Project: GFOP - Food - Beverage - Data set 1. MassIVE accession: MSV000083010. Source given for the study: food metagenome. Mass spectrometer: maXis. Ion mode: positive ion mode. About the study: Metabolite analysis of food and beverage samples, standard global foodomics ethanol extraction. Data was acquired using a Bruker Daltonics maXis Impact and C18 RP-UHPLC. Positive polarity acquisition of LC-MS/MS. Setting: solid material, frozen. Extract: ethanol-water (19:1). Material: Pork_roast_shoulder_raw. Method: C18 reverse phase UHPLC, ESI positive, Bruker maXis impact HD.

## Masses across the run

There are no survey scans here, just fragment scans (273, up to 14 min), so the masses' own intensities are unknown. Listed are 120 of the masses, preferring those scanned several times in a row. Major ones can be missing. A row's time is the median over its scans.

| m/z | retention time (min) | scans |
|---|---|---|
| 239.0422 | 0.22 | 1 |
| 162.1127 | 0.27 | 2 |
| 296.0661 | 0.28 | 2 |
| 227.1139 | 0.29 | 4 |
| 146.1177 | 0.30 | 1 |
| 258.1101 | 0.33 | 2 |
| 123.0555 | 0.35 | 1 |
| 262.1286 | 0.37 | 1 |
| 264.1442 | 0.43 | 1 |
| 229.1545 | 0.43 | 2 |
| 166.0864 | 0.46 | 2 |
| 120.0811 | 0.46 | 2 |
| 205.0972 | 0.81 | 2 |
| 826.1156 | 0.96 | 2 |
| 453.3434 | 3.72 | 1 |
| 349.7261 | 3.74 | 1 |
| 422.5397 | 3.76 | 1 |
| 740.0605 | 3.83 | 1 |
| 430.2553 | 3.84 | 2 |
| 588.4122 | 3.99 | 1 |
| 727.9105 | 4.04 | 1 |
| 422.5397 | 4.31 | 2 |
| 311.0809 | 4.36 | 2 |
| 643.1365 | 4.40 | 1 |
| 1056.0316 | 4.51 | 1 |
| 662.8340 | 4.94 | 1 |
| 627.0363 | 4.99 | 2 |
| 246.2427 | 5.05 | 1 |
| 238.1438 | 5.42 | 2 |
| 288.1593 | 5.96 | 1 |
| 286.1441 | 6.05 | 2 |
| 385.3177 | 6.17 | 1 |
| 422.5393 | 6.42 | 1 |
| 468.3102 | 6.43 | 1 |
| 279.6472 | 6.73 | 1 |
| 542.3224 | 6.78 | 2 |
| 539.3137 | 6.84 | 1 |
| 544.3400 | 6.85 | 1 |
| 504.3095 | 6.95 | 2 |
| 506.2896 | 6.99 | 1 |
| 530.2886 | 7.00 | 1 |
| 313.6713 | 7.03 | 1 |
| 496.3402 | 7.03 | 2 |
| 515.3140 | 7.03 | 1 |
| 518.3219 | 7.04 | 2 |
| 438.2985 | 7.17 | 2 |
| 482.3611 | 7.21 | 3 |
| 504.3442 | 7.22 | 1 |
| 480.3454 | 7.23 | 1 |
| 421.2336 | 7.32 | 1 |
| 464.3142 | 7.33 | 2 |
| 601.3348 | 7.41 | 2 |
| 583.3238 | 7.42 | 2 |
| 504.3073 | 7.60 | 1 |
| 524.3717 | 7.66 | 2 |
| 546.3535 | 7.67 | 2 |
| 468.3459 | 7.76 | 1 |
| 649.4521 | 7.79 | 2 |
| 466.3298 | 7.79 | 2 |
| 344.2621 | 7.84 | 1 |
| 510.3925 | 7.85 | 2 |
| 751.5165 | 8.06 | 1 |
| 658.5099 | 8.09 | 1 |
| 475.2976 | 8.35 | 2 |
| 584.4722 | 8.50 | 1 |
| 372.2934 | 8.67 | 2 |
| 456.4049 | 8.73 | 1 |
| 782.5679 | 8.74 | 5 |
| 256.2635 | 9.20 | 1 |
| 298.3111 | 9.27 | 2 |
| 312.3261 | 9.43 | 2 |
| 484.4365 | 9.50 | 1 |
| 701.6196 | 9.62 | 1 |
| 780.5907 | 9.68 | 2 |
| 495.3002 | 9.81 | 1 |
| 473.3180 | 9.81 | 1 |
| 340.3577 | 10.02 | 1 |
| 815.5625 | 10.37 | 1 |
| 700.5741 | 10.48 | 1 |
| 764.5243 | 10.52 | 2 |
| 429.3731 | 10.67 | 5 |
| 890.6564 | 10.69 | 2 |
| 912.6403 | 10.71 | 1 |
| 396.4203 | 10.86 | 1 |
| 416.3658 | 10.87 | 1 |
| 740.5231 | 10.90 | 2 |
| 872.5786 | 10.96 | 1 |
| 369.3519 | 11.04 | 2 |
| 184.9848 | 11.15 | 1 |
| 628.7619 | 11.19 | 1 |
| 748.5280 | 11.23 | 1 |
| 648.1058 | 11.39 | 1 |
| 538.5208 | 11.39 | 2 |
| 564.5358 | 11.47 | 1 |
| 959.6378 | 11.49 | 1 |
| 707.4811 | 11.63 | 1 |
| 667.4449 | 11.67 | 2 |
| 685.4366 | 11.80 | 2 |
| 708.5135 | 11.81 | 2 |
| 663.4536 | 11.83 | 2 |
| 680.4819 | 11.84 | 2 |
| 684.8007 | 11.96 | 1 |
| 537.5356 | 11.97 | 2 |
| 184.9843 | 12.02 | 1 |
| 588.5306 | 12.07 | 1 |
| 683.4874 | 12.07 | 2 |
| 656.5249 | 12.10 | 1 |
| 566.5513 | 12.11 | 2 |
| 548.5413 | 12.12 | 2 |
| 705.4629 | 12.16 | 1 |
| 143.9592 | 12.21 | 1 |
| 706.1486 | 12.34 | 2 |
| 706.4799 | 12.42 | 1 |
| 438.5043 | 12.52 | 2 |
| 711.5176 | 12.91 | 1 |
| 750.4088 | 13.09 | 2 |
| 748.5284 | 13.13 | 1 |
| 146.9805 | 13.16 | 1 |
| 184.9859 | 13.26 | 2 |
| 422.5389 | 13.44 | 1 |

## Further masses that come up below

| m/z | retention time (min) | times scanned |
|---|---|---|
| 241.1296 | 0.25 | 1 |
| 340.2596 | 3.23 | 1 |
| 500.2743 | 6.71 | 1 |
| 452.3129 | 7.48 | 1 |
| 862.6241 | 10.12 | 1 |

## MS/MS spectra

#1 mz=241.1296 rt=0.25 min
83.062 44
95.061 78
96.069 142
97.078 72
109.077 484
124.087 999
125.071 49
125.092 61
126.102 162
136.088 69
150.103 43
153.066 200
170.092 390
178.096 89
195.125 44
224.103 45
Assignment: Anserine, Cn1cncc1CC(NC(=O)CCN)C(=O)O; C10H16N4O3, [M+H]+. No standard was run. Class: Peptidomimetics.
Structure candidates for C10H16N4O3 [M+H]+, most likely first: Anserine, Cn1cncc1CC(NC(=O)CCN)C(=O)O, p=0.93; other, p=0.07
Assigned peaks: 224.103: C10H14N3O3+ loss of NH3; 195.125: C9H15N4O+ loss of CH2O2; 170.092: C7H12N3O2+ (*NC(Cc1cncn1C)C(=O)O); 153.066: C7H9N2O2+ (*C(Cc1cncn1C)C(=O)O); 150.103: C8H12N3+ loss of C2H5NO3; 136.088: C7H10N3+ loss of C3H7NO3; 126.102: C6H12N3+ loss of C4H5NO3; 125.071: C6H9N2O+ loss of C4H8N2O2; 124.087: C6H10N3+ loss of C4H7NO3; 109.077: C6H9N2+ loss of C4H8N2O3; 95.061: C5H7N2+ (*Cc1cncn1C)

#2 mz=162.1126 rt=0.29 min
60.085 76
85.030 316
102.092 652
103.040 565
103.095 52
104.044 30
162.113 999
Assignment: [M+H]+, C7H15NO3, O=C([O-])CC(O)C[N+](C)(C)C, Carnitine [level 2]. Class: Organic nitrogen compounds / Organonitrogen compounds.
Assigned peaks: 162.113: C7H16NO3+ precursor; 103.040: C4H7O3+ loss of C3H9N; 102.092: C5H12NO+ loss of C2H4O2

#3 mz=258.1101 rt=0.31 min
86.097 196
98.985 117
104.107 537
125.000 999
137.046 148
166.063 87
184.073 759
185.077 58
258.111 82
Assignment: C8H20NO6P, seen as [M+H]+. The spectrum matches Glycero-3-phosphocholine, C[N+](C)(C)CCOP(=O)([O-])OCC(O)CO (MSI level 2). Class: Glycerophospholipids.
Assigned peaks: 258.111: C8H21NO6P+ precursor; 184.073: C5H15NO4P+ phosphocholine head group; 166.063: C5H13NO3P+ (*P(=O)([O-])OCC[N+](C)(C)C); 125.000: C2H6O4P+ loss of C6H15NO2; 104.107: C5H14NO+ choline; 98.985: H4O4P+ loss of C8H17NO2; 86.097: C5H12N+ loss of C3H9O6P

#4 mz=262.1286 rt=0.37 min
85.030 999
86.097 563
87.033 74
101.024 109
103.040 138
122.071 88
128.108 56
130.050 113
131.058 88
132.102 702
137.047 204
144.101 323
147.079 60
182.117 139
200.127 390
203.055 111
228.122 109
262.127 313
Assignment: [M+H]+ of CAR 4:1;O2, C11H19NO6 (rule-based lipid annotation).
Assigned peaks: 262.127: C11H20NO6+ precursor; 203.055: C8H11O6+ loss of C3H9N; 182.117: C10H16NO2+ loss of CH4O4; 144.101: C7H14NO2+ loss of C4H6O4; 137.047: C7H7NO2+•; 132.102: C6H14NO2+ loss of C5H6O4; 130.050: C5H8NO3+ loss of C6H12O3; 101.024: C4H5O3+ loss of C7H15NO3; 86.097: C5H12N+ loss of C6H8O6

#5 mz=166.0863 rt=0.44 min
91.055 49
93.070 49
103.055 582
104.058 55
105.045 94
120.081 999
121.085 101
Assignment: [M+H]+, C9H11NO2, C(=O)(O)C(N)Cc1ccccc1, Phenylalanine [level 2]. Compound class: Organic acids and derivatives / Carboxylic acids and derivatives.
Assigned peaks: 120.081: C8H10N+ phenylalanine immonium; 103.055: C8H7+ loss of CH5NO2; 93.070: C7H9+ (*Cc1ccccc1); 91.055: C7H7+ benzyl/tropylium

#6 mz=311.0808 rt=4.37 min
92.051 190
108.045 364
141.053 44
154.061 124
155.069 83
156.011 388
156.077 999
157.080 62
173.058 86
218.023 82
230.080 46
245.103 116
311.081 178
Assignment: Likely Sulfadimethoxine, COc1cc(NS(=O)(=O)c2ccc(N)cc2)nc(OC)n1 (C12H14N4O4S, [M+H]+). Class: Benzene and substituted derivatives.
Structure candidates for C12H14N4O4S [M+H]+, most likely first: Sulfadimethoxine, COc1cc(NS(=O)(=O)c2ccc(N)cc2)nc(OC)n1, p=0.79; sulphamoprine, COc1cc(OC)nc(NS(=O)(=O)c2ccc(N)cc2)n1, p=0.09; Sulfadoxine, COc1ncnc(NS(=O)(=O)c2ccc(N)cc2)c1OC, p=0.05; other, p=0.07
Assigned peaks: 311.081: C12H15N4O4S+ precursor; 245.103: C12H13N4O2+ loss of H2O2S; 218.023: C6H8N3O4S+ (*S(=O)(=O)Nc1cc(OC)nc(OC)n1); 156.077: C6H10N3O2+ (*Nc1cc(OC)nc(OC)n1); 156.011: C6H6NO2S+ (*S(=O)(=O)c1ccc(N)cc1); 154.061: C6H8N3O2+ (*Nc1cc(OC)nc(OC)n1); 108.045: C6H6NO+; 92.051: C6H6N+ (*c1ccc(N)cc1)

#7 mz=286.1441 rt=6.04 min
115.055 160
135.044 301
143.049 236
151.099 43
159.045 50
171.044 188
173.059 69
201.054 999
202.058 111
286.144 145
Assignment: C17H19NO3, seen as [M+H]+. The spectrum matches Piperine, C(=CC=CC(=O)N1CCCCC1)c1ccc2c(c1)OCO2 (MSI level 2). Class: Alkaloids and derivatives.
Assigned peaks: 286.144: C17H20NO3+ precursor; 201.054: C12H9O3+ (*C(=O)C=CC=Cc1ccc2c(c1)OCO2); 171.044: C11H7O2+ loss of C6H13NO; 159.045: C10H7O2+ loss of C7H13NO; 143.049: C10H7O+ loss of C7H13NO2; 135.044: C8H7O2+ loss of C9H13NO; 115.055: C9H7+ loss of C8H13NO3

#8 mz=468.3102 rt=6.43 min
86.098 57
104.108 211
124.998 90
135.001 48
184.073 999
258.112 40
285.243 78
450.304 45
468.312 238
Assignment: LPC 14:0, C22H46NO7P, [M+H]+; lysophosphatidylcholine by its class-specific fragments.
Assigned peaks: 468.312: C22H47NO7P+ precursor; 285.243: C17H33O3+ loss of C5H14NO4P; 184.073: C5H15NO4P+; 104.108: C5H14NO+

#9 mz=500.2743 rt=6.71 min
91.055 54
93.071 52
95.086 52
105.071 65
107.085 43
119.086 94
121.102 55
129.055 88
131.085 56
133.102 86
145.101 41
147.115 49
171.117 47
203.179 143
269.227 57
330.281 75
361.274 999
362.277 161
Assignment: Probably LPE 18:2, C23H44NO7P, as [M+Na]+. A better scan would help confirm this.
Assigned peaks: 330.281: C22H36NO+; 269.227: C20H29+; 203.179: C15H23+; 171.117: C13H15+; 145.101: C11H13+; 133.102: C10H13+; 131.085: C10H11+; 129.055: C6H9O3+; 121.102: C9H13+; 119.086: C9H11+; 107.085: C8H11+; 105.071: C8H9+; 95.086: C7H11+; 93.071: C7H9+

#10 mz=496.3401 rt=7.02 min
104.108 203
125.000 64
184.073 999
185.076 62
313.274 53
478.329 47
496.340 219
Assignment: LPC 16:0, C24H50NO7P, [M+H]+; lysophosphatidylcholine by its class-specific fragments.
Assigned peaks: 496.340: C24H51NO7P+ precursor; 478.329: C24H49NO6P+ loss of H2O; 313.274: C19H37O3+ loss of C5H14NO4P; 184.073: C5H15NO4P+; 125.000: C2H6O4P+; 104.108: C5H14NO+

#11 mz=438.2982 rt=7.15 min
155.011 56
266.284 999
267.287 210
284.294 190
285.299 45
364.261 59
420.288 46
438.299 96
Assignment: [M+H]+ of C21H44NO6P. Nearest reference: LPE O-16:1; the fit is partial. (ether lysophosphatidylethanolamine).
Assigned peaks: 438.299: C21H45NO6P+ precursor; 420.288: C21H43NO5P+ loss of H2O; 364.261: C18H39NO4P+ loss of C3H6O2; 284.294: C18H38NO+ loss of C3H7O5P; 266.284: C18H36N+ loss of C3H9O6P; 155.011: C3H8O5P+

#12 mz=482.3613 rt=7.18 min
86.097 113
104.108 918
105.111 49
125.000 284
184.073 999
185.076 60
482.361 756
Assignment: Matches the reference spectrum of LPC O-16:0: C24H52NO6P, ion [M+H]+. Class: ether lysophosphatidylcholine.
Assigned peaks: 482.361: C24H53NO6P+ precursor; 184.073: C5H15NO4P+; 125.000: C2H6O4P+; 104.108: C5H14NO+; 86.097: C5H12N+

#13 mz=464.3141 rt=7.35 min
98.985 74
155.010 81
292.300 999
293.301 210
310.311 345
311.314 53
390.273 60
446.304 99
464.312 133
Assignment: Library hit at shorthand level: LPE O-18:2 | C23H46NO6P | [M+H]+. Compound class: ether lysophosphatidylethanolamine.
Assigned peaks: 464.312: C23H47NO6P+ precursor; 446.304: C23H45NO5P+ loss of H2O; 310.311: C20H40NO+ loss of C3H7O5P; 292.300: C20H38N+ loss of C3H9O6P; 155.010: C3H8O5P+

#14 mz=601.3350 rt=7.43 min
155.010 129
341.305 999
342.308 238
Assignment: Probably LPI 18:0, C27H53O12P, as [M+H]+.
Assigned peaks: 341.305: C21H41O3+; 155.010: C3H8O5P+

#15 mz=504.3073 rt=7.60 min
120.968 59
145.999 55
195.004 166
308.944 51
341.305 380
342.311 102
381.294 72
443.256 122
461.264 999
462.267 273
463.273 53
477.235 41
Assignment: Tentatively the lipid LPE 18:0 (C23H48NO7P, [M+Na]+). A better scan would help confirm this.
Assigned peaks: 461.264: C21H43NaO7P+ loss of C2H5N; 341.305: C21H41O3+ loss of C2H7NNaO4P; 195.004: C3H9NaO6P+; 145.999: C2H6NNaO3P+; 120.968: C2H2O4P+

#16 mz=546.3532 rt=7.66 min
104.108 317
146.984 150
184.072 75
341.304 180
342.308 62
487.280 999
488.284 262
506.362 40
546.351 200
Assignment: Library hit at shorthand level: LPC 18:0 | C26H54NO7P | [M+Na]+. (lysophosphatidylcholine).
Assigned peaks: 546.351: C26H54NNaO7P+ precursor; 487.280: C23H45NaO7P+ loss of C3H9N; 146.984: C4H4O4P+

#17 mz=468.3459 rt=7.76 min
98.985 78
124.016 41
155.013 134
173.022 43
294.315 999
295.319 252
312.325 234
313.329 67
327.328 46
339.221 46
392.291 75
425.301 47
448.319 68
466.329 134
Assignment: Probably LPE O-18:0, C23H50NO6P, as [M+H]+.
Assigned peaks: 294.315: C20H40N+; 173.022: C3H10O6P+; 124.016: C2H7NO3P+; 98.985: H4O4P+

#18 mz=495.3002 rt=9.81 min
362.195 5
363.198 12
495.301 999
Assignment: Likely Cc1ccc(-c2ccc3c(c2)C=C(C(=O)Nc2ccc(C[N+](C)(C)C4CCOCC4)cc2)CCC3)cc1 (C33H39N2O2, [M]+). A better scan would help confirm this.
Structure candidates for C33H39N2O2 [M]+, most likely first: Cc1ccc(-c2ccc3c(c2)C=C(C(=O)Nc2ccc(C[N+](C)(C)C4CCOCC4)cc2)CCC3)cc1, p=0.72; other, p=0.28
Assigned peaks: 495.301: C33H39N2O2+ precursor; 363.198: C27H25N+•

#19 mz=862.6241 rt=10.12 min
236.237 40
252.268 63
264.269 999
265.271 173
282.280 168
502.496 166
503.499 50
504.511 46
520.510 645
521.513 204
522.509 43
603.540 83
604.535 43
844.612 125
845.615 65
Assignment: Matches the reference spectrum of Hex2Cer 18:1;O2/16:0: C46H87NO13, ion [M+H]+. Class: dihexosylceramide.
Assigned peaks: 520.510: C34H66NO2+; 282.280: C18H36NO+; 264.269: C18H34N+

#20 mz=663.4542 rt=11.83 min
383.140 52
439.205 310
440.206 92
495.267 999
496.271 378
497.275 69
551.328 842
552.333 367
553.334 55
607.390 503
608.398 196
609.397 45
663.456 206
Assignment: Neutral formula C42H63O4P ([M+H]+); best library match Tris(2,4-di-tert-butylphenyl)phosphate, SMILES CC(C)(C)c1ccc(OP(=O)(Oc2ccc(C(C)(C)C)cc2C(C)(C)C)Oc2ccc(C(C)(C)C)cc2C(C)(C)C)c(C(C)(C)C)c1. Compound class: Organic phosphoric acids and derivatives.
Assigned peaks: 663.456: C42H64O4P+ precursor; 608.398: C38H57O4P+•; 551.328: C34H48O4P+ loss of C8H16; 495.267: C30H40O4P+ loss of C12H24; 439.205: C26H32O4P+; 383.140: C22H24O4P+

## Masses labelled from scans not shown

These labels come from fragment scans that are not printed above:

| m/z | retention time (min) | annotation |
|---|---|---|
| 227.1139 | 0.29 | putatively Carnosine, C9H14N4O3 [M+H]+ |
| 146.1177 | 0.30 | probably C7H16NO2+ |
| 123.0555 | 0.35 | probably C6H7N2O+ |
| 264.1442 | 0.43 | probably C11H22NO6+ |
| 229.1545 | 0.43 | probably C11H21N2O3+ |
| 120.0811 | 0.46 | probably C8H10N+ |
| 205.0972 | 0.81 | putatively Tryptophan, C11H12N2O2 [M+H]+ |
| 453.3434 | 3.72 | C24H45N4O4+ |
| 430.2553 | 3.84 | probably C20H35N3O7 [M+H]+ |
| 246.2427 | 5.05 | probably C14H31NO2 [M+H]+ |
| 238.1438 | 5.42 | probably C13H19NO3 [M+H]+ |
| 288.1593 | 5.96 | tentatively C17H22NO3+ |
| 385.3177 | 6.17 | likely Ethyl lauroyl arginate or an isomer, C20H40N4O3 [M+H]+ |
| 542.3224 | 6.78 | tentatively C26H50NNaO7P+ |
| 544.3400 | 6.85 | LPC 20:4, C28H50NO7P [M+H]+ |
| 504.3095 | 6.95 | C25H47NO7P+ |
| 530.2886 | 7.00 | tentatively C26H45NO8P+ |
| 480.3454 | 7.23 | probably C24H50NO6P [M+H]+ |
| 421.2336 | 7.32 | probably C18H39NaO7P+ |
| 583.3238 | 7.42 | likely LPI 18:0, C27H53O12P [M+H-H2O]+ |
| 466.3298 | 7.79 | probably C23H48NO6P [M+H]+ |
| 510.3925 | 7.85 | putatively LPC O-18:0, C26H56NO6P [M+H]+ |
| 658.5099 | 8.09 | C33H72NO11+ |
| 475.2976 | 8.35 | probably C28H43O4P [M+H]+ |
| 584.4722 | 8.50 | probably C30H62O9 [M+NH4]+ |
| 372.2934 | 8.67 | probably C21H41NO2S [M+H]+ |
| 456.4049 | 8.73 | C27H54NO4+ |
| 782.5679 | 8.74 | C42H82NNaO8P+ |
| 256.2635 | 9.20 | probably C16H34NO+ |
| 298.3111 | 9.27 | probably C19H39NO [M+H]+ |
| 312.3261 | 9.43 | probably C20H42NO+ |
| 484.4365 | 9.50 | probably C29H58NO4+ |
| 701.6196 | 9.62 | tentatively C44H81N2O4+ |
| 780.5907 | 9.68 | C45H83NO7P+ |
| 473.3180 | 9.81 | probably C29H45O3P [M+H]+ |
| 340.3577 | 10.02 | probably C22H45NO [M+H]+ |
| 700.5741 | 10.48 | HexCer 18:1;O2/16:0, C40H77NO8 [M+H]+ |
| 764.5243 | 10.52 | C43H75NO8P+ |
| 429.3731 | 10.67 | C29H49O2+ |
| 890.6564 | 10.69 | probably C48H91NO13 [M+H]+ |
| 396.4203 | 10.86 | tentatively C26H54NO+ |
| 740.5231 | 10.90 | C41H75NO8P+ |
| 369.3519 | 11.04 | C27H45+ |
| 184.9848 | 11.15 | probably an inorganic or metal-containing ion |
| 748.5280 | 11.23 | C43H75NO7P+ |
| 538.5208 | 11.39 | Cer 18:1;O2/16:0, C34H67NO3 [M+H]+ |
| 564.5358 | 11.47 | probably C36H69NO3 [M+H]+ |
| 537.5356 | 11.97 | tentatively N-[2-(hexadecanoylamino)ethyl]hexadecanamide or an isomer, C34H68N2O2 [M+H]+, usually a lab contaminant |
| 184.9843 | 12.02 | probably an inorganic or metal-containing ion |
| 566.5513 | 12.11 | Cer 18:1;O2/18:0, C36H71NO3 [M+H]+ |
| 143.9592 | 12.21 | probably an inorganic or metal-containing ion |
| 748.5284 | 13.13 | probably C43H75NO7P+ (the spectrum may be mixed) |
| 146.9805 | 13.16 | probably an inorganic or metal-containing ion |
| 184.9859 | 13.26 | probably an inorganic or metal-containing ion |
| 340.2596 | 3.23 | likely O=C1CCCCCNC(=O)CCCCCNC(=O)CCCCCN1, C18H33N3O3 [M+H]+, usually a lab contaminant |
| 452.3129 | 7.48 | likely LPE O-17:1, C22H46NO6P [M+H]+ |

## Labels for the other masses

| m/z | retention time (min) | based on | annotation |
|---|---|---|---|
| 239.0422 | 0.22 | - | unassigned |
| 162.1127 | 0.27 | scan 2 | putatively Carnitine, C7H15NO3 [M+H]+ |
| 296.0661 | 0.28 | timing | probably [M+K]+ of the molecule that gives 258.1101 (putatively Glycero-3-phosphocholine) |
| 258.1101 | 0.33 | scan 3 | putatively Glycero-3-phosphocholine, C8H20NO6P [M+H]+ |
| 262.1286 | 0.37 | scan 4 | CAR 4:1;O2, C11H19NO6 [M+H]+ |
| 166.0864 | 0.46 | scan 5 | putatively Phenylalanine, C9H11NO2 [M+H]+ |
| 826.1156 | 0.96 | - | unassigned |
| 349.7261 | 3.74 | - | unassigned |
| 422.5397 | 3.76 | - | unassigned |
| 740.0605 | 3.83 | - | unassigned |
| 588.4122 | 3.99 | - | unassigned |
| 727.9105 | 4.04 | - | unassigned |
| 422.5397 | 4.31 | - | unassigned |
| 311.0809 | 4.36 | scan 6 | likely Sulfadimethoxine, C12H14N4O4S [M+H]+, often an added standard |
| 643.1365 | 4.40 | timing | probably [2M+Na]+ of the molecule that gives 311.0809 (likely Sulfadimethoxine), often an added standard |
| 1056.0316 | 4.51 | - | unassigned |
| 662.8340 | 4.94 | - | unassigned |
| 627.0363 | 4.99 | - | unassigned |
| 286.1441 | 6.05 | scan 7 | putatively Piperine, C17H19NO3 [M+H]+ |
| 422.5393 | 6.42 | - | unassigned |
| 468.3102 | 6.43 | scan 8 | LPC 14:0, C22H46NO7P [M+H]+ |
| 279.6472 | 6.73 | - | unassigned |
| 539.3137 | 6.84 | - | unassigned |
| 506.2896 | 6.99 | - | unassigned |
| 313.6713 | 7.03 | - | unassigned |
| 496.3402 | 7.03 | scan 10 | LPC 16:0, C24H50NO7P [M+H]+ |
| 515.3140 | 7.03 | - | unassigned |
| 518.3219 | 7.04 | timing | probably [M+Na]+ of the molecule that gives 496.3402 (LPC 16:0) |
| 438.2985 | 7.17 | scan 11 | tentatively LPE O-16:1 or an isomer, C21H44NO6P [M+H]+ |
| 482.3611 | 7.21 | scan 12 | putatively LPC O-16:0, C24H52NO6P [M+H]+ |
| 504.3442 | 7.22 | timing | probably [M+Na]+ of the molecule that gives 482.3611 (putatively LPC O-16:0) |
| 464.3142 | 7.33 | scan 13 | putatively LPE O-18:2, C23H46NO6P [M+H]+ |
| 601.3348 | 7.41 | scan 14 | likely LPI 18:0, C27H53O12P [M+H]+ |
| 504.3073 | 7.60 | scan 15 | tentatively LPE 18:0, C23H48NO7P [M+Na]+ |
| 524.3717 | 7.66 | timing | probably [M+H]+ of the molecule that gives 546.3535 (putatively LPC 18:0) |
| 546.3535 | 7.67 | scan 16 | putatively LPC 18:0, C26H54NO7P [M+Na]+ |
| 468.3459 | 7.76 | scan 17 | likely LPE O-18:0, C23H50NO6P [M+H]+ |
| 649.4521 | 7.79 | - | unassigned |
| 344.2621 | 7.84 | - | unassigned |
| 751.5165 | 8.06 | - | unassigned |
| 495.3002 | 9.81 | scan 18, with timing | likely Cc1ccc(-c2ccc3c(c2)C=C(C(=O)Nc2ccc(C[N+](C)(C)C4CCOCC4)cc2)CCC3)cc1, C33H39N2O2 [M]+, though it may just be [M+Na]+ of the molecule that gives 473.3180 (C29H45O3P) |
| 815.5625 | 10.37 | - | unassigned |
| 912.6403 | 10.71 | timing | probably [M+Na]+ of the molecule that gives 890.6564 (C48H91NO13) |
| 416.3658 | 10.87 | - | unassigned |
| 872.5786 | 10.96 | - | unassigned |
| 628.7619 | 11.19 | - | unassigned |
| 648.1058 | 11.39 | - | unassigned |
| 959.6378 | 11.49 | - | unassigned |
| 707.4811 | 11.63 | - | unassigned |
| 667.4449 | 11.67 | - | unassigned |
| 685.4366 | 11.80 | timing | probably [M+Na]+ of the molecule that gives 663.4536 (putatively Tris(2,4-di-tert-butylphenyl)phosphate), usually a lab contaminant |
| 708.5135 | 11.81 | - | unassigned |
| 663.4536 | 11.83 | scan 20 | putatively Tris(2,4-di-tert-butylphenyl)phosphate, C42H63O4P [M+H]+, usually a lab contaminant |
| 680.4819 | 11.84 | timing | probably [M+NH4]+ of the molecule that gives 663.4536 (putatively Tris(2,4-di-tert-butylphenyl)phosphate), usually a lab contaminant |
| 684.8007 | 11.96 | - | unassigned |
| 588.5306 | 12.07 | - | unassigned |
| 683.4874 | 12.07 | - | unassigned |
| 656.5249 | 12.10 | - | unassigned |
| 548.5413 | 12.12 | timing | probably [M+H-H2O]+ of the molecule that gives 566.5513 (Cer 18:1;O2/18:0) |
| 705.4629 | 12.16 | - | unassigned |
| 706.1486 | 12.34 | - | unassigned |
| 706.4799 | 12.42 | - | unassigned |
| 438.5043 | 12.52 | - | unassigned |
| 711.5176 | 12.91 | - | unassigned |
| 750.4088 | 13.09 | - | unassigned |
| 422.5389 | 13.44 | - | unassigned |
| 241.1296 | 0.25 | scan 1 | Anserine, C10H16N4O3 [M+H]+ |
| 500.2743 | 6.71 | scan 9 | likely LPE 18:2, C23H44NO7P [M+Na]+ |
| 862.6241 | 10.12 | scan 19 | putatively Hex2Cer 18:1;O2/16:0, C46H87NO13 [M+H]+ |

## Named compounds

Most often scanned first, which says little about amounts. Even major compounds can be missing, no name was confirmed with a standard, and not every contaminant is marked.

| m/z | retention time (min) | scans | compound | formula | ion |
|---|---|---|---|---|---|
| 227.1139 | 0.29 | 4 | putatively Carnosine | C9H14N4O3 | [M+H]+ |
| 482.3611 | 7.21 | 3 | putatively LPC O-16:0 | C24H52NO6P | [M+H]+ |
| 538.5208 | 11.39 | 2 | Cer 18:1;O2/16:0 | C34H67NO3 | [M+H]+ |
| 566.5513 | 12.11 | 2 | Cer 18:1;O2/18:0 | C36H71NO3 | [M+H]+ |
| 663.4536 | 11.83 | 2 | putatively Tris(2,4-di-tert-butylphenyl)phosphate, usually a lab contaminant | C42H63O4P | [M+H]+ |
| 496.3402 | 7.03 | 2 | LPC 16:0 | C24H50NO7P | [M+H]+ |
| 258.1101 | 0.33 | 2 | putatively Glycero-3-phosphocholine | C8H20NO6P | [M+H]+ |
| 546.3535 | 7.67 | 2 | putatively LPC 18:0 | C26H54NO7P | [M+Na]+ |
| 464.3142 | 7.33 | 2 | putatively LPE O-18:2 | C23H46NO6P | [M+H]+ |
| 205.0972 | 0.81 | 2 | putatively Tryptophan | C11H12N2O2 | [M+H]+ |
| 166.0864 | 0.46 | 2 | putatively Phenylalanine | C9H11NO2 | [M+H]+ |
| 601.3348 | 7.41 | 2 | likely LPI 18:0 | C27H53O12P | [M+H]+ |
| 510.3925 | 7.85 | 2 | putatively LPC O-18:0 | C26H56NO6P | [M+H]+ |
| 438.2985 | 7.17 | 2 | tentatively LPE O-16:1 or an isomer | C21H44NO6P | [M+H]+ |
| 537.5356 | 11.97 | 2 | tentatively N-[2-(hexadecanoylamino)ethyl]hexadecanamide or an isomer, usually a lab contaminant | C34H68N2O2 | [M+H]+ |
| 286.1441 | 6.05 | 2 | putatively Piperine | C17H19NO3 | [M+H]+ |
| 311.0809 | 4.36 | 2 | likely Sulfadimethoxine, often an added standard | C12H14N4O4S | [M+H]+ |
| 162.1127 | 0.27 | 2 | putatively Carnitine | C7H15NO3 | [M+H]+ |
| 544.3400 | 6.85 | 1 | LPC 20:4 | C28H50NO7P | [M+H]+ |
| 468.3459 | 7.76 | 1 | likely LPE O-18:0 | C23H50NO6P | [M+H]+ |
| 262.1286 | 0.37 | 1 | CAR 4:1;O2 | C11H19NO6 | [M+H]+ |
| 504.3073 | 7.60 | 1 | tentatively LPE 18:0 | C23H48NO7P | [M+Na]+ |
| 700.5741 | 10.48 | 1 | HexCer 18:1;O2/16:0 | C40H77NO8 | [M+H]+ |
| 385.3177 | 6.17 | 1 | likely Ethyl lauroyl arginate or an isomer | C20H40N4O3 | [M+H]+ |
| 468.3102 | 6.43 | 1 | LPC 14:0 | C22H46NO7P | [M+H]+ |
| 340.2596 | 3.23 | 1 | likely O=C1CCCCCNC(=O)CCCCCNC(=O)CCCCCN1, usually a lab contaminant | C18H33N3O3 | [M+H]+ |
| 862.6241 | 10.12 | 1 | putatively Hex2Cer 18:1;O2/16:0 | C46H87NO13 | [M+H]+ |
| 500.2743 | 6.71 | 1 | likely LPE 18:2 | C23H44NO7P | [M+Na]+ |
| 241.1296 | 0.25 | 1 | Anserine | C10H16N4O3 | [M+H]+ |
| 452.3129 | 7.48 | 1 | likely LPE O-17:1 | C22H46NO6P | [M+H]+ |